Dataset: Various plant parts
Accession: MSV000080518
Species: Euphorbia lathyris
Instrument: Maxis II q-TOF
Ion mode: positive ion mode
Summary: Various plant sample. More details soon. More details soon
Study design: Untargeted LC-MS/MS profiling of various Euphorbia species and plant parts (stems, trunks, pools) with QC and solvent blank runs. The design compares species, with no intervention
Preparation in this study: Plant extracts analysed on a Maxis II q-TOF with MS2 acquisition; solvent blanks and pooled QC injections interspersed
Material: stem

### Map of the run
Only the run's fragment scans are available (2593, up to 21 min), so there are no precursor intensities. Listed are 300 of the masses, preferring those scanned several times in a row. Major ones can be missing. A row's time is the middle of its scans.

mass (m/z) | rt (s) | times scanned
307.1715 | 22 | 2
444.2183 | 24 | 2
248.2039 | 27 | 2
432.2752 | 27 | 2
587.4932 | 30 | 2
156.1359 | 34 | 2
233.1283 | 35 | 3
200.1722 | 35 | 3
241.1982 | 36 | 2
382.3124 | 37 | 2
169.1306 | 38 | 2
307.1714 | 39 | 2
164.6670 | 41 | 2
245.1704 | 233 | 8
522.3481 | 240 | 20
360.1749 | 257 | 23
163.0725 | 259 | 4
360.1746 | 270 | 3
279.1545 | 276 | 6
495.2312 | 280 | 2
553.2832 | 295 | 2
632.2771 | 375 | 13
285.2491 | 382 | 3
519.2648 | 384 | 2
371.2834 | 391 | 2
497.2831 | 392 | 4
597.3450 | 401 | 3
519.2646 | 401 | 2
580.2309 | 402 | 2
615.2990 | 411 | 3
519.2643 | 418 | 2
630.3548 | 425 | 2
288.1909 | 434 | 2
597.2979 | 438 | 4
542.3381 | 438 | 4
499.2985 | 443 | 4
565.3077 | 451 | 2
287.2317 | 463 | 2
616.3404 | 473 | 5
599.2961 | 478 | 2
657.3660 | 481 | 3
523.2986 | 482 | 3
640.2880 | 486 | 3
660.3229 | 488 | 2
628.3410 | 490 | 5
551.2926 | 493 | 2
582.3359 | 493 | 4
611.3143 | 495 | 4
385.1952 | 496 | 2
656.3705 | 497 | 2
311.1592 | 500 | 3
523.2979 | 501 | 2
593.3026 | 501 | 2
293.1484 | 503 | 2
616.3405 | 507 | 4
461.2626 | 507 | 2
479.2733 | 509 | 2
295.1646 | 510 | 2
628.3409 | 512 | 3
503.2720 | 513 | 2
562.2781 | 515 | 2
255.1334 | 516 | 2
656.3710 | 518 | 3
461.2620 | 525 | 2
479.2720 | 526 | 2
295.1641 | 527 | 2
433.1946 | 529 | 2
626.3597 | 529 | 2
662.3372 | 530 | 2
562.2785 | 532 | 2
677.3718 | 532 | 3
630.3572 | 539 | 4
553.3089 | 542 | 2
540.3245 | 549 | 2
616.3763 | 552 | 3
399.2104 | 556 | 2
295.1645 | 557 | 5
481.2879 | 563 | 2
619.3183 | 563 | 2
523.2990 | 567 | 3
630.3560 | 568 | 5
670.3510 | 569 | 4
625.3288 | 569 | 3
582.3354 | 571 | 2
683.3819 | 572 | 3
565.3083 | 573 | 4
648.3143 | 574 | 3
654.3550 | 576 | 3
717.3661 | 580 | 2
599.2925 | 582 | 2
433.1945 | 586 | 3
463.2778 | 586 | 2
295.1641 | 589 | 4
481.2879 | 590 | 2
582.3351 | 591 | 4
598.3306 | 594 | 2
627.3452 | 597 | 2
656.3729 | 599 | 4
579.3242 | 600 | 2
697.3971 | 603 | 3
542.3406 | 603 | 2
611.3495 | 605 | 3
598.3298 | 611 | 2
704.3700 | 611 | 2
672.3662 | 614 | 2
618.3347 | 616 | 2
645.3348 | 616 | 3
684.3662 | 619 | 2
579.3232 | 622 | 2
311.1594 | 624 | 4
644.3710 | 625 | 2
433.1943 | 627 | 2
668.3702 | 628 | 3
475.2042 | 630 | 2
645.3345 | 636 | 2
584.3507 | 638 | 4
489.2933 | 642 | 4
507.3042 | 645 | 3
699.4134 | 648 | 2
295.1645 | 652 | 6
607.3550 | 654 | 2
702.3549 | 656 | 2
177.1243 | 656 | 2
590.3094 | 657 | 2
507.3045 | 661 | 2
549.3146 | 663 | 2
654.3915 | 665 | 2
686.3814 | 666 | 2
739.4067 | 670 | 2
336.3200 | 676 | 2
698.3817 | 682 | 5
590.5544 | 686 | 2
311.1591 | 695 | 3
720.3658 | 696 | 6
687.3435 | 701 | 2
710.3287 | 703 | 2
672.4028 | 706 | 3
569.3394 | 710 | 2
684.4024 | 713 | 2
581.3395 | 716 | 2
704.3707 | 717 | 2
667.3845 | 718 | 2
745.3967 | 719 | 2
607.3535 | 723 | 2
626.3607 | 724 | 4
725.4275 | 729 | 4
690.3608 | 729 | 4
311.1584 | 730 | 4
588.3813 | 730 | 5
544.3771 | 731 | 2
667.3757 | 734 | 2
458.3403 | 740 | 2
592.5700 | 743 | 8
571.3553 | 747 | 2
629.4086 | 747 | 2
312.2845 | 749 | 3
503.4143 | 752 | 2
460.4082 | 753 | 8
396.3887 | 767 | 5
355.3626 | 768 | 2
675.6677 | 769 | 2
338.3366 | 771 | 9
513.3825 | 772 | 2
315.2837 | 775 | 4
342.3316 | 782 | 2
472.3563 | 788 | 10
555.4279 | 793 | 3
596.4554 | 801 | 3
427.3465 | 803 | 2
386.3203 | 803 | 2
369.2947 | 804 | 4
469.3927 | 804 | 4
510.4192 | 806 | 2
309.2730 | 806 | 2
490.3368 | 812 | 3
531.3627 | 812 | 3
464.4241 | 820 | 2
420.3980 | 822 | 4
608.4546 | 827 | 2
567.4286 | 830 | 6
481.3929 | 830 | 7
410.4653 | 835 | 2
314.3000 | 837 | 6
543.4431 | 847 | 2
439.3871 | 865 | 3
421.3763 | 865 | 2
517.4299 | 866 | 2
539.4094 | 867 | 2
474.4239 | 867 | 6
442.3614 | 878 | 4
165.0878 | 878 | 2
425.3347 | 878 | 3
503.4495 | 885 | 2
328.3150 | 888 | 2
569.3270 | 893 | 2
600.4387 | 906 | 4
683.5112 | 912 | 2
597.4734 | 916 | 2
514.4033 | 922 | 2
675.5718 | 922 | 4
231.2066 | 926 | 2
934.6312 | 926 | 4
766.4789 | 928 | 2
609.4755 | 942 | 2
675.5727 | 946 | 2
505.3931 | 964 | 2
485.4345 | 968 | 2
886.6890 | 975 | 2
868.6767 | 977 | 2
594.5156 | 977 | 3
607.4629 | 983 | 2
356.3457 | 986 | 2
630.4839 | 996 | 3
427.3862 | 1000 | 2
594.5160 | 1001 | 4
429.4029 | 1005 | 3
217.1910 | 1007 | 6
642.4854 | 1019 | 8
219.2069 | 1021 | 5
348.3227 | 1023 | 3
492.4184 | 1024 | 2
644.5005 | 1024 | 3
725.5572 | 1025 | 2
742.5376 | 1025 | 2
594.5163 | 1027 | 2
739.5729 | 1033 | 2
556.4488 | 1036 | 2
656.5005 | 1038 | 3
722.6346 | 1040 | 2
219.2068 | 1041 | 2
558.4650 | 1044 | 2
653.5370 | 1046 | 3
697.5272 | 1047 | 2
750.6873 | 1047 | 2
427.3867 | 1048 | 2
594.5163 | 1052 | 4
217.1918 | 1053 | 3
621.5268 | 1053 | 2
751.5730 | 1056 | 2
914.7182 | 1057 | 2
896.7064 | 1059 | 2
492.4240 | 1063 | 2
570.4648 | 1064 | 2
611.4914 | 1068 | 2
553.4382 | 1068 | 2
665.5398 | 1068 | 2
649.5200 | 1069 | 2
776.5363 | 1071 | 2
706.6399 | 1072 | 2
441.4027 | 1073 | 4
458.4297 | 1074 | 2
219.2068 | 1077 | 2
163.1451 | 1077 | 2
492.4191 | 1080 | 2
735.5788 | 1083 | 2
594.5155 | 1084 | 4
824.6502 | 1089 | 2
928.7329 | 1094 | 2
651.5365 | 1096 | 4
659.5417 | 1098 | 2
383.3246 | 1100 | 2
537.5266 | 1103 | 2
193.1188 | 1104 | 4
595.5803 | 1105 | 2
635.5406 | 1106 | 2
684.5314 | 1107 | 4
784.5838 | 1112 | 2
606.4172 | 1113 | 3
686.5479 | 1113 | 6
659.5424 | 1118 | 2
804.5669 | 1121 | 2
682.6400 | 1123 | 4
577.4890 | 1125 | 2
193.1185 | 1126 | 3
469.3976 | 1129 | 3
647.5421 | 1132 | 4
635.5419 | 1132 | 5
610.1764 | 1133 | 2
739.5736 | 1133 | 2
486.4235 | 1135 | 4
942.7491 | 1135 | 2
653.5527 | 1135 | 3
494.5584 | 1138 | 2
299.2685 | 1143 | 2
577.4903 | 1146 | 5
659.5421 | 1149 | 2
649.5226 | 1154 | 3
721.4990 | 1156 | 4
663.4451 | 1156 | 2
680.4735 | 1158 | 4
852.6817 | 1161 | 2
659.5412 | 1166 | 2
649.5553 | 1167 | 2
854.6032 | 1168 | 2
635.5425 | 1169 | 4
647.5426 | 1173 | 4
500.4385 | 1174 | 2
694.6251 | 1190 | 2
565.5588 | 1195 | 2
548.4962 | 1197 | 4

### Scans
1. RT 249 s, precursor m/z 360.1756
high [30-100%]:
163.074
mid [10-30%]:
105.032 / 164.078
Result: Tentatively Di(propylene glycol) dibenzoate, CC(COCC(C)OC(=O)c1ccccc1)OC(=O)c1ccccc1 (C20H22O5, [M+NH4]+).
Ranked candidates for C20H22O5 [M+NH4]+: Di(propylene glycol) dibenzoate, CC(COCC(C)OC(=O)c1ccccc1)OC(=O)c1ccccc1 (0.63) | 2-(2-benzoyloxypropoxy)propyl benzoate, CC(COC(=O)c1ccccc1)OCC(C)OC(=O)c1ccccc1 (0.14) | 2-(1-benzoyloxypropan-2-yloxy)propyl benzoate, CC(COC(=O)c1ccccc1)OC(C)COC(=O)c1ccccc1 (0.06) | 3-(3-benzoyloxypropoxy)propyl benzoate, O=C(OCCCOCCCOC(=O)c1ccccc1)c1ccccc1 (0.04) | other (0.13)
Assigned peaks: 163.074 = C10H11O2+ | 105.032 = C7H5O+

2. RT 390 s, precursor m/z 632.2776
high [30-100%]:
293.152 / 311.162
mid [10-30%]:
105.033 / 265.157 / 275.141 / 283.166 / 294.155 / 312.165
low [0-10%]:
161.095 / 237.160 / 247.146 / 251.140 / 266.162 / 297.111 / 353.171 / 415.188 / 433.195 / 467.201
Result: Likely formula C36H38O9 ([M+NH4]+, ion C36H42NO9+).
Assigned peaks: 433.195 = C27H29O5+ | 415.188 = C27H27O4+ | 353.171 = C22H25O4+ | 311.162 = C20H23O3+ | 297.111 = C18H17O4+ | 293.152 = C20H21O2+ | 283.166 = C19H23O2+ | 275.141 = C20H19O+ | 265.157 = C19H21O+ | 251.140 = C18H19O+ | 247.146 = C19H19+ | 161.095 = C11H13O+ | 105.033 = C7H5O+

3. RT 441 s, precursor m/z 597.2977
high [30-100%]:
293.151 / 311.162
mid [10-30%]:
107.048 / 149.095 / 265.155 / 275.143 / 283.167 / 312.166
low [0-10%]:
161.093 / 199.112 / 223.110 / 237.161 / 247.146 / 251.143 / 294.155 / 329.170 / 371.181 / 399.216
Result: Likely formula C34H44O9 ([M+H]+, ion C34H45O9+).
Assigned peaks: 399.216 = C24H31O5+ | 371.181 = C22H27O5+ | 329.170 = C20H25O4+ | 311.162 = C20H23O3+ | 293.151 = C20H21O2+ | 283.167 = C19H23O2+ | 275.143 = C20H19O+ | 265.155 = C19H21O+ | 251.143 = C18H19O+ | 247.146 = C19H19+ | 237.161 = C18H21+ | 223.110 = C16H15O+ | 199.112 = C14H15O+ | 149.095 = C10H13O+ | 107.048 = C7H7O+

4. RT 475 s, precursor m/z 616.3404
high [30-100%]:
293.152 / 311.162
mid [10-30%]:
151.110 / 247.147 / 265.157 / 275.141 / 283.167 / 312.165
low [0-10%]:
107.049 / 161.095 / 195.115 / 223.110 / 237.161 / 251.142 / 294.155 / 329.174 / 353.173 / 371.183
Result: Likely formula C34H46O9 ([M+NH4]+, ion C34H50NO9+).
Assigned peaks: 371.183 = C22H27O5+ | 353.173 = C22H25O4+ | 329.174 = C20H25O4+ | 311.162 = C20H23O3+ | 293.152 = C20H21O2+ | 283.167 = C19H23O2+ | 275.141 = C20H19O+ | 265.157 = C19H21O+ | 251.142 = C18H19O+ | 247.147 = C19H19+ | 237.161 = C18H21+ | 223.110 = C16H15O+ | 195.115 = C15H15+ | 161.095 = C11H13O+ | 151.110 = C10H15O+ | 107.049 = C7H7O+

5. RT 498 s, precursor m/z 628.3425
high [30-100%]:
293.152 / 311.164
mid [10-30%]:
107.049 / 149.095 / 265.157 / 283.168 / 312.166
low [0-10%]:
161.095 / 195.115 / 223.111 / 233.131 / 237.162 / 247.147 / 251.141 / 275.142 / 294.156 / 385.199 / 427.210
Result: Likely formula C35H46O9 ([M+NH4]+, ion C35H50NO9+).
Assigned peaks: 427.210 = C25H31O6+ | 385.199 = C23H29O5+ | 311.164 = C20H23O3+ | 293.152 = C20H21O2+ | 283.168 = C19H23O2+ | 275.142 = C20H19O+ | 265.157 = C19H21O+ | 251.141 = C18H19O+ | 247.147 = C19H19+ | 237.162 = C18H21+ | 233.131 = C18H17+ | 223.111 = C16H15O+ | 195.115 = C15H15+ | 161.095 = C11H13O+ | 149.095 = C10H13O+ | 107.049 = C7H7O+

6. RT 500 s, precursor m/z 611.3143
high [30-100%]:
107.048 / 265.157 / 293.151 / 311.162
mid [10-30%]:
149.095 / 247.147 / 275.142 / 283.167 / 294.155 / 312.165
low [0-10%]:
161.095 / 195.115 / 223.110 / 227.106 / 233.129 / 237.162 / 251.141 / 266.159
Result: Likely formula C35H46O9 ([M+H]+, ion C35H47O9+).
Assigned peaks: 311.162 = C20H23O3+ | 293.151 = C20H21O2+ | 283.167 = C19H23O2+ | 275.142 = C20H19O+ | 265.157 = C19H21O+ | 251.141 = C18H19O+ | 247.147 = C19H19+ | 237.162 = C18H21+ | 227.106 = C15H15O2+ | 223.110 = C16H15O+ | 195.115 = C15H15+ | 161.095 = C11H13O+ | 149.095 = C10H13O+ | 107.048 = C7H7O+

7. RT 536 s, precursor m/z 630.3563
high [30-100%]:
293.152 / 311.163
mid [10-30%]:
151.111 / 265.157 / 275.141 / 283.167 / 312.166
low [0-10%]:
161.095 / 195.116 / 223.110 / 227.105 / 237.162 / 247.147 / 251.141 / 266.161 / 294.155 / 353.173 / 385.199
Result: Likely formula C35H48O9 ([M+NH4]+, ion C35H52NO9+).
Assigned peaks: 385.199 = C23H29O5+ | 353.173 = C22H25O4+ | 311.163 = C20H23O3+ | 293.152 = C20H21O2+ | 283.167 = C19H23O2+ | 275.141 = C20H19O+ | 265.157 = C19H21O+ | 251.141 = C18H19O+ | 247.147 = C19H19+ | 237.162 = C18H21+ | 227.105 = C15H15O2+ | 223.110 = C16H15O+ | 195.116 = C15H15+ | 161.095 = C11H13O+ | 151.111 = C10H15O+

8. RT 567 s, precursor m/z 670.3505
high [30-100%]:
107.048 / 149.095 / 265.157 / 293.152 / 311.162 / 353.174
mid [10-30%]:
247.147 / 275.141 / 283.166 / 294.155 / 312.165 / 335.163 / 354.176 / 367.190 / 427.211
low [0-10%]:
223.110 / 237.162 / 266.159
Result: Likely formula C37H48O10 ([M+NH4]+, ion C37H52NO10+).
Assigned peaks: 427.211 = C25H31O6+ | 367.190 = C23H27O4+ | 353.174 = C22H25O4+ | 335.163 = C22H23O3+ | 311.162 = C20H23O3+ | 293.152 = C20H21O2+ | 283.166 = C19H23O2+ | 275.141 = C20H19O+ | 265.157 = C19H21O+ | 247.147 = C19H19+ | 237.162 = C18H21+ | 223.110 = C16H15O+ | 149.095 = C10H13O+ | 107.048 = C7H7O+

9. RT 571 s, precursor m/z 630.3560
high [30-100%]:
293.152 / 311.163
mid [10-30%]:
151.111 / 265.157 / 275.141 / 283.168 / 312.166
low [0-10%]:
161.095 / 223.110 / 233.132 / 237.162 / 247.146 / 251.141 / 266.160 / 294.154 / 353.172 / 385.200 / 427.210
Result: Likely formula C35H48O9 ([M+NH4]+, ion C35H52NO9+). Likely class: Prenol lipids.
Assigned peaks: 385.200 = C23H29O5+ | 353.172 = C22H25O4+ | 311.163 = C20H23O3+ | 293.152 = C20H21O2+ | 283.168 = C19H23O2+ | 275.141 = C20H19O+ | 265.157 = C19H21O+ | 251.141 = C18H19O+ | 247.146 = C19H19+ | 237.162 = C18H21+ | 233.132 = C18H17+ | 223.110 = C16H15O+ | 161.095 = C11H13O+ | 151.111 = C10H15O+

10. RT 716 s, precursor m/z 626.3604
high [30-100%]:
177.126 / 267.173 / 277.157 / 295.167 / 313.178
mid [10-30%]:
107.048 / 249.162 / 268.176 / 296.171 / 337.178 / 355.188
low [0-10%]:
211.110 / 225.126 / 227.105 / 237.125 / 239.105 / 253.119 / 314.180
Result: Likely formula C36H48O8 ([M+NH4]+, ion C36H52NO8+).
Assigned peaks: 355.188 = C22H27O4+ | 337.178 = C22H25O3+ | 313.178 = C20H25O3+ | 295.167 = C20H23O2+ | 277.157 = C20H21O+ | 267.173 = C19H23O+ | 253.119 = C17H17O2+ | 249.162 = C19H21+ | 239.105 = C16H15O2+ | 237.125 = C17H17O+ | 227.105 = C15H15O2+ | 225.126 = C16H17O+ | 211.110 = C15H15O+ | 177.126 = C12H17O+ | 107.048 = C7H7O+

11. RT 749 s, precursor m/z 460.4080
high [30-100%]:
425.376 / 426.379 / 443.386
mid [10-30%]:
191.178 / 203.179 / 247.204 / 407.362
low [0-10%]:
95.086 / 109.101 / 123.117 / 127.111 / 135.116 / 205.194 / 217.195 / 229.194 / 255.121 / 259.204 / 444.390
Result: Likely formula C30H50O2 ([M+NH4]+, ion C30H54NO2+).
Assigned peaks: 443.386 = C30H51O2+ loss of NH3 | 425.376 = C30H49O+ loss of H2O + NH3 | 407.362 = C30H47+ loss of 2 H2O + NH3 | 259.204 = C18H27O+ | 247.204 = C17H27O+ | 229.194 = C17H25+ | 217.195 = C16H25+ | 205.194 = C15H25+ | 203.179 = C15H23+ | 191.178 = C14H23+ | 135.116 = C10H15+ | 127.111 = C8H15O+ | 123.117 = C9H15+ | 109.101 = C8H13+ | 95.086 = C7H11+

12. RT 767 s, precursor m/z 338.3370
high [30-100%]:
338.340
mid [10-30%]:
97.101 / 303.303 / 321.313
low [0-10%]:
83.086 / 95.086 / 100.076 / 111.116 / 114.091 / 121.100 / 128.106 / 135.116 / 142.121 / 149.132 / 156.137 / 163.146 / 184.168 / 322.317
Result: Likely formula C22H43NO ([M+H]+, ion C22H44NO+).
Assigned peaks: 338.340 = C22H44NO+ precursor | 321.313 = C22H41O+ loss of NH3 | 303.303 = C22H39+ loss of H2O + NH3 | 184.168 = C11H22NO+ | 163.146 = C12H19+ | 156.137 = C9H18NO+ | 149.132 = C11H17+ | 142.121 = C8H16NO+ | 135.116 = C10H15+ | 128.106 = C7H14NO+ | 121.100 = C9H13+ | 114.091 = C6H12NO+ | 111.116 = C8H15+ | 100.076 = C5H10NO+ | 97.101 = C7H13+ | 95.086 = C7H11+ | 83.086 = C6H11+

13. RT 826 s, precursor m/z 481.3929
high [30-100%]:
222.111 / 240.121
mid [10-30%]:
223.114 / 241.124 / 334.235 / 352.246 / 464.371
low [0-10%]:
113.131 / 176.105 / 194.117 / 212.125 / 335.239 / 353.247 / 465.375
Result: Likely formula C28H49NO4 ([M+NH4]+, ion C28H53N2O4+).
Assigned peaks: 464.371 = C28H50NO4+ loss of NH3 | 352.246 = C20H34NO4+ | 240.121 = C12H18NO4+ | 222.111 = C12H16NO3+ | 194.117 = C11H16NO2+ | 176.105 = C11H14NO+ | 113.131 = C8H17+

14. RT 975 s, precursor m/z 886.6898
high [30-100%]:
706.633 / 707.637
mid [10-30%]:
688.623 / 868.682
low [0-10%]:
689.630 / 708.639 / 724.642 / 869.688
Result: A weak lead: HexCer 44:2;O5, C50H95NO11, [M+H]+. This scan alone may not settle the call.
Assigned peaks: 868.682 = C50H94NO10+ loss of H2O | 706.633 = C44H84NO5+ | 688.623 = C44H82NO4+

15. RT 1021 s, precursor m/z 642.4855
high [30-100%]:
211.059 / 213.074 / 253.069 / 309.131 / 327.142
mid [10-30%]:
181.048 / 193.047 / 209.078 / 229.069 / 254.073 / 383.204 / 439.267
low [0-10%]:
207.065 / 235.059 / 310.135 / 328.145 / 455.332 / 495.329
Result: Likely formula C36H64O8 ([M+NH4]+, ion C36H68NO8+).
Assigned peaks: 455.332 = C26H47O6+ | 327.142 = C16H23O7+ | 309.131 = C16H21O6+ | 253.069 = C12H13O6+ | 235.059 = C12H11O5+ | 229.069 = C10H13O6+ | 213.074 = C10H13O5+ | 211.059 = C10H11O5+ | 209.078 = C11H13O4+ | 207.065 = C11H11O4+ | 193.047 = C10H9O4+ | 181.048 = C9H9O4+

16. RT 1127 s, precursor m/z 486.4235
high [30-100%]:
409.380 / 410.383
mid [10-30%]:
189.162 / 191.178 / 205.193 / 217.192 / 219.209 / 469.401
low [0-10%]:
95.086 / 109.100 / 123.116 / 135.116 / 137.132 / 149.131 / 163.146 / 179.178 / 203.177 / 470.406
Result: Likely formula C32H52O2 ([M+NH4]+, ion C32H56NO2+). Likely class: Prenol lipids.
Ranked candidates for C32H52O2 [M+NH4]+: lupeol acetate, C=C(C)C1CCC2(C)CCC3(C)C(CCC4C5(C)CCC(OC(C)=O)C(C)(C)C5CCC43C)C12 (0.19) | taraxasterol acetate, C=C1CCC2(C)CCC3(C)C(CCC4C5(C)CCC(OC(C)=O)C(C)(C)C5CCC43C)C2C1C (0.12) | Germanicol acetate, CC(=O)OC1CCC2(C)C(CCC3(C)C2CCC2C4=CC(C)(C)CCC4(C)CCC23C)C1(C)C (0.09) | other (0.60)
Assigned peaks: 469.401 = C32H53O2+ loss of NH3 | 409.380 = C30H49+ loss of C2H7NO2 | 219.209 = C16H27+ | 217.192 = C16H25+ | 205.193 = C15H25+ | 203.177 = C15H23+ | 191.178 = C14H23+ | 189.162 = C14H21+ | 179.178 = C13H23+ | 163.146 = C12H19+ | 149.131 = C11H17+ | 137.132 = C10H17+ | 135.116 = C10H15+ | 123.116 = C9H15+ | 109.100 = C8H13+ | 95.086 = C7H11+

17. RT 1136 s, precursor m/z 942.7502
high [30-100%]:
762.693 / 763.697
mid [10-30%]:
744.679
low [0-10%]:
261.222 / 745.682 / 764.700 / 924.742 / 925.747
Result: A weak lead: HexCer 48:2;O5, C54H103NO11, [M+H]+.
Assigned peaks: 924.742 = C54H102NO10+ loss of H2O | 762.693 = C48H92NO5+ | 744.679 = C48H90NO4+

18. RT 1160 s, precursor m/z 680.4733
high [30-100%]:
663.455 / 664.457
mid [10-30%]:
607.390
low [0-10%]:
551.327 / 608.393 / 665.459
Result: [M+NH4]+ of C42H63O4P, probably Tris(2,4-di-tert-butylphenyl)phosphate, CC(C)(C)c1ccc(OP(=O)(Oc2ccc(C(C)(C)C)cc2C(C)(C)C)Oc2ccc(C(C)(C)C)cc2C(C)(C)C)c(C(C)(C)C)c1. This scan alone may not settle the call.
Ranked candidates for C42H63O4P [M+NH4]+: Tris(2,4-di-tert-butylphenyl)phosphate, CC(C)(C)c1ccc(OP(=O)(Oc2ccc(C(C)(C)C)cc2C(C)(C)C)Oc2ccc(C(C)(C)C)cc2C(C)(C)C)c(C(C)(C)C)c1 (0.70) | other (0.30)
Assigned peaks: 663.455 = C42H64O4P+ loss of NH3 | 607.390 = C38H56O4P+ loss of C4H11N | 551.327 = C34H48O4P+

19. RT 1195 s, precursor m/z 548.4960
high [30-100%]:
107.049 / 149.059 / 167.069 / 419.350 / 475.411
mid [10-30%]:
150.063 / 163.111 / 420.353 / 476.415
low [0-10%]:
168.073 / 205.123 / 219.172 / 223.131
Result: [M+NH4]+ of C35H62O3; probably Irganox 1076, CCCCCCCCCCCCCCCCCCOC(=O)CCc1cc(C(C)(C)C)c(O)c(C(C)(C)C)c1 or a near isomer. Likely class: Fatty Acyls.
Assigned peaks: 475.411 = C31H55O3+ loss of C4H11N | 419.350 = C27H47O3+ | 205.123 = C13H17O2+ | 167.069 = C9H11O3+ | 163.111 = C11H15O+ | 149.059 = C9H9O2+ | 107.049 = C7H7O+

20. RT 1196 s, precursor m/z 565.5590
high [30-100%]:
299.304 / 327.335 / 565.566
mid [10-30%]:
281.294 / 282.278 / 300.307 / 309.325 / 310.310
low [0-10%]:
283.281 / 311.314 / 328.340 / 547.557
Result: [M+H]+ of C36H72N2O2; probably N-[2-(hexadecanoylamino)ethyl]octadecanamide, CCCCCCCCCCCCCCCCCC(=O)NCCNC(=O)CCCCCCCCCCCCCCC or a near isomer.
Assigned peaks: 565.566 = C36H73N2O2+ precursor | 327.335 = C20H43N2O+ | 310.310 = C20H40NO+ | 309.325 = C20H41N2+ | 299.304 = C18H39N2O+ | 282.278 = C18H36NO+ | 281.294 = C18H37N2+

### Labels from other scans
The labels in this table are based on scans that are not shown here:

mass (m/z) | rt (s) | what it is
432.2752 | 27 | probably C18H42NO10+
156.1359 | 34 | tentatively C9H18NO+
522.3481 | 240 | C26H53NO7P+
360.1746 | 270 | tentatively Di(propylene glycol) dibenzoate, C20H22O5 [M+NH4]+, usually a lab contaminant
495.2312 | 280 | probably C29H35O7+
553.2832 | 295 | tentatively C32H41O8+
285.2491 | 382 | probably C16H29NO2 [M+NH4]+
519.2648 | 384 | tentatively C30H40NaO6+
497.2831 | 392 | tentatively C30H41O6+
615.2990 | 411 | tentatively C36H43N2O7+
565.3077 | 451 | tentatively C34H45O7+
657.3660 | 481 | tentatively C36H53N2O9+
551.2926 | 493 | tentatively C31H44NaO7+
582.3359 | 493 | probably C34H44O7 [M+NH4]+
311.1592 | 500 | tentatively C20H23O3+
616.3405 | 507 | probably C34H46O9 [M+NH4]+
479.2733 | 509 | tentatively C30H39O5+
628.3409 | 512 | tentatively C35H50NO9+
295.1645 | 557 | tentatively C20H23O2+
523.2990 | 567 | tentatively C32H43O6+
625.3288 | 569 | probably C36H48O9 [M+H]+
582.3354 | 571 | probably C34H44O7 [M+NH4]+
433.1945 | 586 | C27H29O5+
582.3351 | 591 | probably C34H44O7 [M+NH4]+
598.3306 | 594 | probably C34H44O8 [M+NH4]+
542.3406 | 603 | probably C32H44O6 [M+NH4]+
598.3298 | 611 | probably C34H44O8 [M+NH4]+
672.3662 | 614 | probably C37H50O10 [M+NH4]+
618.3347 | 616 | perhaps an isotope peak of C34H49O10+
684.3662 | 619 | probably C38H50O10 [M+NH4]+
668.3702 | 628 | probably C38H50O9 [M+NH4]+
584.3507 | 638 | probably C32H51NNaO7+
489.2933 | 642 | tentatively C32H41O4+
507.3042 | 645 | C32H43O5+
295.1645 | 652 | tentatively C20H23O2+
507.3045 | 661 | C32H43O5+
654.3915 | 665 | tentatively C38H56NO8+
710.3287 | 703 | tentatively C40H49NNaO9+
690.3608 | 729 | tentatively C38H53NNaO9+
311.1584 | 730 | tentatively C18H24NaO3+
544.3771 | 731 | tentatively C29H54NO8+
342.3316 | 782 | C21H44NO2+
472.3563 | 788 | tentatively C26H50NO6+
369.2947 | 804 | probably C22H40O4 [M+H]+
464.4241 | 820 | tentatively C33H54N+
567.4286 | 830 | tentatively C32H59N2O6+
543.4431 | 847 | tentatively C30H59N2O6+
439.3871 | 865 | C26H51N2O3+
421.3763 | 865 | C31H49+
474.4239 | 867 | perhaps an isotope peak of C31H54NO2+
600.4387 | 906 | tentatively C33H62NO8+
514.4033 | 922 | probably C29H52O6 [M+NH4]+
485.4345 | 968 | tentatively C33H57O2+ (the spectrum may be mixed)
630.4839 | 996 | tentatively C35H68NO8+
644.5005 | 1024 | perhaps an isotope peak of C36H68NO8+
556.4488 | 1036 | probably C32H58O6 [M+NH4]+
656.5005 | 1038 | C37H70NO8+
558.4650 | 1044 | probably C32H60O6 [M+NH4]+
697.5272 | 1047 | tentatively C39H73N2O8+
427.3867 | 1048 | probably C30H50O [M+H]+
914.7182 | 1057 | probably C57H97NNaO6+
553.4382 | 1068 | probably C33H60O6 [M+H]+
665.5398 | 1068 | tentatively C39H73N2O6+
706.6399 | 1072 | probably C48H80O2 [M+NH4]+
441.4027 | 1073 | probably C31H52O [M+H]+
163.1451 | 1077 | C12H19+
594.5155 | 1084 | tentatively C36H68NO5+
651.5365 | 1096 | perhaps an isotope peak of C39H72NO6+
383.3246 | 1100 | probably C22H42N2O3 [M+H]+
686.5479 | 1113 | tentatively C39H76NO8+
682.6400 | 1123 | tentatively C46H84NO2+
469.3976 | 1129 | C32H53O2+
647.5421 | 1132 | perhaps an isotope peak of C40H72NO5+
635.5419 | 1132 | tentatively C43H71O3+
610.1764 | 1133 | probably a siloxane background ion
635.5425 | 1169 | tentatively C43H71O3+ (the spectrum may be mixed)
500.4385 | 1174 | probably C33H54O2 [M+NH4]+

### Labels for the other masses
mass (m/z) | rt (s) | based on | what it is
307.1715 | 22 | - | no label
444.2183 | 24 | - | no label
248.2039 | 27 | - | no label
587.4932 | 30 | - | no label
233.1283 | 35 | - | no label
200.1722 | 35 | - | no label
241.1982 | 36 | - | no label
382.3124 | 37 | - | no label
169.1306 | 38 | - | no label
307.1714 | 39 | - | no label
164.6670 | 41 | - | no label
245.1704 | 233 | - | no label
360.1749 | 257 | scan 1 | tentatively Di(propylene glycol) dibenzoate, C20H22O5 [M+NH4]+, usually a lab contaminant
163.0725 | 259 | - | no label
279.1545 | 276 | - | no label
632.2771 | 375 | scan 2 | probably C36H38O9 [M+NH4]+
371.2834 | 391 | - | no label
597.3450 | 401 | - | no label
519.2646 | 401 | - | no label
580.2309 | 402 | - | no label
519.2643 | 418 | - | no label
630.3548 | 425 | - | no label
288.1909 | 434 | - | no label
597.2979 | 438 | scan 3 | probably C34H44O9 [M+H]+
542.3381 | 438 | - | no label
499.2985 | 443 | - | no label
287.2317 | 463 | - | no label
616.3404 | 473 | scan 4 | probably C34H46O9 [M+NH4]+
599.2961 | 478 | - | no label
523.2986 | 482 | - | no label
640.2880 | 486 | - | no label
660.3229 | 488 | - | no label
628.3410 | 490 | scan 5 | probably C35H46O9 [M+NH4]+
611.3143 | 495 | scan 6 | probably C35H46O9 [M+H]+
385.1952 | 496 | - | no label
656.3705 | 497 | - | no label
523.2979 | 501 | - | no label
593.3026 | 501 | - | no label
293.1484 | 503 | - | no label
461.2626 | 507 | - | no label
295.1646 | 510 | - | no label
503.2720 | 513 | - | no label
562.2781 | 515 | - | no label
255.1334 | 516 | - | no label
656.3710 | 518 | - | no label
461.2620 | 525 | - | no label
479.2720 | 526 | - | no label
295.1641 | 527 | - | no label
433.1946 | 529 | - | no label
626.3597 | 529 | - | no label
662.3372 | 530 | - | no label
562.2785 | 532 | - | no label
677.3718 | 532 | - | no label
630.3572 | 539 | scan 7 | probably C35H48O9 [M+NH4]+
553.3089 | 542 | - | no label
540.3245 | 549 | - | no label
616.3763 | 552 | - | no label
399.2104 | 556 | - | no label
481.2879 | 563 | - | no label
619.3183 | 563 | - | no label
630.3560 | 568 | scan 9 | probably C35H48O9 [M+NH4]+
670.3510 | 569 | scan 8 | probably C37H48O10 [M+NH4]+
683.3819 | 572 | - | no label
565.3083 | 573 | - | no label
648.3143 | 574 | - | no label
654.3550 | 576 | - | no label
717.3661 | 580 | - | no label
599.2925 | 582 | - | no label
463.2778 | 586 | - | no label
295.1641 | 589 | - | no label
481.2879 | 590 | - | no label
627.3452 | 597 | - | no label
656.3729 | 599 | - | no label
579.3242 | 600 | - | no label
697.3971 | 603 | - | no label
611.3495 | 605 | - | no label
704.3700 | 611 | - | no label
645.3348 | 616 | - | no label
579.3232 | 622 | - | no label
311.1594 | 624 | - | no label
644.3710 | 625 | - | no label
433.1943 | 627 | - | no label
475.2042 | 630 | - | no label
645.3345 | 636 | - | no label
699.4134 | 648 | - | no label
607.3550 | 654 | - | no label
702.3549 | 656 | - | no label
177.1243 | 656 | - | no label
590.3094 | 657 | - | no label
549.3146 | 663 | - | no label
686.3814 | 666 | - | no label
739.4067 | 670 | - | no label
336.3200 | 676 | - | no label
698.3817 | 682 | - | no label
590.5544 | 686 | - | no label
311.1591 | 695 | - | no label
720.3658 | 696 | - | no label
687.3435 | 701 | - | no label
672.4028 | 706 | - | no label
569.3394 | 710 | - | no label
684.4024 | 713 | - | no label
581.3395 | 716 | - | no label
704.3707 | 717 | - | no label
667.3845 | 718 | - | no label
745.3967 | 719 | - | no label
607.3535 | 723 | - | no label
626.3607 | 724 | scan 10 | probably C36H48O8 [M+NH4]+
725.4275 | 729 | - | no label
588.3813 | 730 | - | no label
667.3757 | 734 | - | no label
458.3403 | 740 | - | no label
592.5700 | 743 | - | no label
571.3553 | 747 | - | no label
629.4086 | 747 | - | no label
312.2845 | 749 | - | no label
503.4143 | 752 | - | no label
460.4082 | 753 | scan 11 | probably C30H50O2 [M+NH4]+
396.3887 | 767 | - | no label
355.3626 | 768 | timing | probably [M+NH4]+ of the molecule that gives 338.3366 (C22H43NO)
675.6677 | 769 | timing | probably [2M+H]+ of the molecule that gives 338.3366 (C22H43NO)
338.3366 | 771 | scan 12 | probably C22H43NO [M+H]+
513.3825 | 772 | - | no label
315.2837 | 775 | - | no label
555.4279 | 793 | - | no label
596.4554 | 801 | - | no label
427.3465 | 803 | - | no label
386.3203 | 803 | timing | probably [M+NH4]+ of the molecule that gives 369.2947 (C22H40O4)
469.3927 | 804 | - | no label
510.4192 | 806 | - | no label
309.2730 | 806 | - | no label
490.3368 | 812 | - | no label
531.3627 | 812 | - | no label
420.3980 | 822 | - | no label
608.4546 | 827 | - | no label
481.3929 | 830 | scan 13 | probably C28H49NO4 [M+NH4]+
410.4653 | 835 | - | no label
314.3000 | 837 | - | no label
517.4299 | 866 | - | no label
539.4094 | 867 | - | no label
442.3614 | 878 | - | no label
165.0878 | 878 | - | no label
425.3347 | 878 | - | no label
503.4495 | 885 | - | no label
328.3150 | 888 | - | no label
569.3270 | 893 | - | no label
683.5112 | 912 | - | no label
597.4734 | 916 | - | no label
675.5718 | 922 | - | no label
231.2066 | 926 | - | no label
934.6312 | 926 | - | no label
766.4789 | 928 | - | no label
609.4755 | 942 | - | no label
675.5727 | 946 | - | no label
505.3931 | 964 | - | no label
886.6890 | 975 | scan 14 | tentatively HexCer 44:2;O5, C50H95NO11 [M+H]+
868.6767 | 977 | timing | probably [M+H-H2O]+ of the molecule that gives 886.6890 (tentatively HexCer 44:2;O5)
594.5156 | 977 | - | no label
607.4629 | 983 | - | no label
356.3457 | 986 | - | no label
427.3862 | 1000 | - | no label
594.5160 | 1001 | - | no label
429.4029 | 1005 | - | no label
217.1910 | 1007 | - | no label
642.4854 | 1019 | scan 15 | probably C36H64O8 [M+NH4]+
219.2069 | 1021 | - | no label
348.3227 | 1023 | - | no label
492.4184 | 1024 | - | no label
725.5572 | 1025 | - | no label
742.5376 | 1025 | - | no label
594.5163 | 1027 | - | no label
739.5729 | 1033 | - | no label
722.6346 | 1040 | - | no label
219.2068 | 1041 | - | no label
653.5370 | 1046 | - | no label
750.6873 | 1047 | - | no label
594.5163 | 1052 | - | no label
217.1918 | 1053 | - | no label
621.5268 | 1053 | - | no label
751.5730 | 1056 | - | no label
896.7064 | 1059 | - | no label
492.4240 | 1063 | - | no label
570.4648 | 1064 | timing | probably [M+NH4]+ of the molecule that gives 553.4382 (C33H60O6)
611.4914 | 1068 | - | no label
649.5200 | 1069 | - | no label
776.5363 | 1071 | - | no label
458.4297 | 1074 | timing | probably [M+NH4]+ of the molecule that gives 441.4027 (C31H52O)
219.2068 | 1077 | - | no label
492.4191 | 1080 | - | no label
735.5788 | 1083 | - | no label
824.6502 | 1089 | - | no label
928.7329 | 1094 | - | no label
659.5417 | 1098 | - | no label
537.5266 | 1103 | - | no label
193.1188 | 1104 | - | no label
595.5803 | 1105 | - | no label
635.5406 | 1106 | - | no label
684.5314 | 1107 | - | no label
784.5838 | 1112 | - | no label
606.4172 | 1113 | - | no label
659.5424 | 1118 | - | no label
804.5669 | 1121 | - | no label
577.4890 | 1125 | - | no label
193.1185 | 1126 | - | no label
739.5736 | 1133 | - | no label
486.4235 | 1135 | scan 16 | probably C32H52O2 [M+NH4]+
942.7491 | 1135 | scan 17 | tentatively HexCer 48:2;O5, C54H103NO11 [M+H]+
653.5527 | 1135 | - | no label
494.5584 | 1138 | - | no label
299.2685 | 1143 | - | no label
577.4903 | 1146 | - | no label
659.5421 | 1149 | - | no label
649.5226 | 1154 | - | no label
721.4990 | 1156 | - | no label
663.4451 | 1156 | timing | probably [M+H]+ of the molecule that gives 680.4735 (likely Tris(2,4-di-tert-butylphenyl)phosphate), usually a lab contaminant
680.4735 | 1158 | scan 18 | likely Tris(2,4-di-tert-butylphenyl)phosphate, C42H63O4P [M+NH4]+, usually a lab contaminant
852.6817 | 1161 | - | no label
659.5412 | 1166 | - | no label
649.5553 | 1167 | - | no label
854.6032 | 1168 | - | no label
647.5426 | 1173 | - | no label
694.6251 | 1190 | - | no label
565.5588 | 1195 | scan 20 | likely N-[2-(hexadecanoylamino)ethyl]octadecanamide or an isomer, C36H72N2O2 [M+H]+, usually a lab contaminant
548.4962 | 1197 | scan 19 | likely Irganox 1076 or an isomer, C35H62O3 [M+NH4]+, usually a lab contaminant

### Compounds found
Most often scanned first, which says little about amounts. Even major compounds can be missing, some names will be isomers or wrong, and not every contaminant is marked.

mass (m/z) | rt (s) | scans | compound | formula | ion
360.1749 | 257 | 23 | tentatively Di(propylene glycol) dibenzoate, usually a lab contaminant | C20H22O5 | [M+NH4]+
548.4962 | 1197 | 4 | likely Irganox 1076 or an isomer, usually a lab contaminant | C35H62O3 | [M+NH4]+
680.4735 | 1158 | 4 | likely Tris(2,4-di-tert-butylphenyl)phosphate, usually a lab contaminant | C42H63O4P | [M+NH4]+
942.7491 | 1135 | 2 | tentatively HexCer 48:2;O5 | C54H103NO11 | [M+H]+
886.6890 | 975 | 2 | tentatively HexCer 44:2;O5 | C50H95NO11 | [M+H]+
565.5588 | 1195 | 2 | likely N-[2-(hexadecanoylamino)ethyl]octadecanamide or an isomer, usually a lab contaminant | C36H72N2O2 | [M+H]+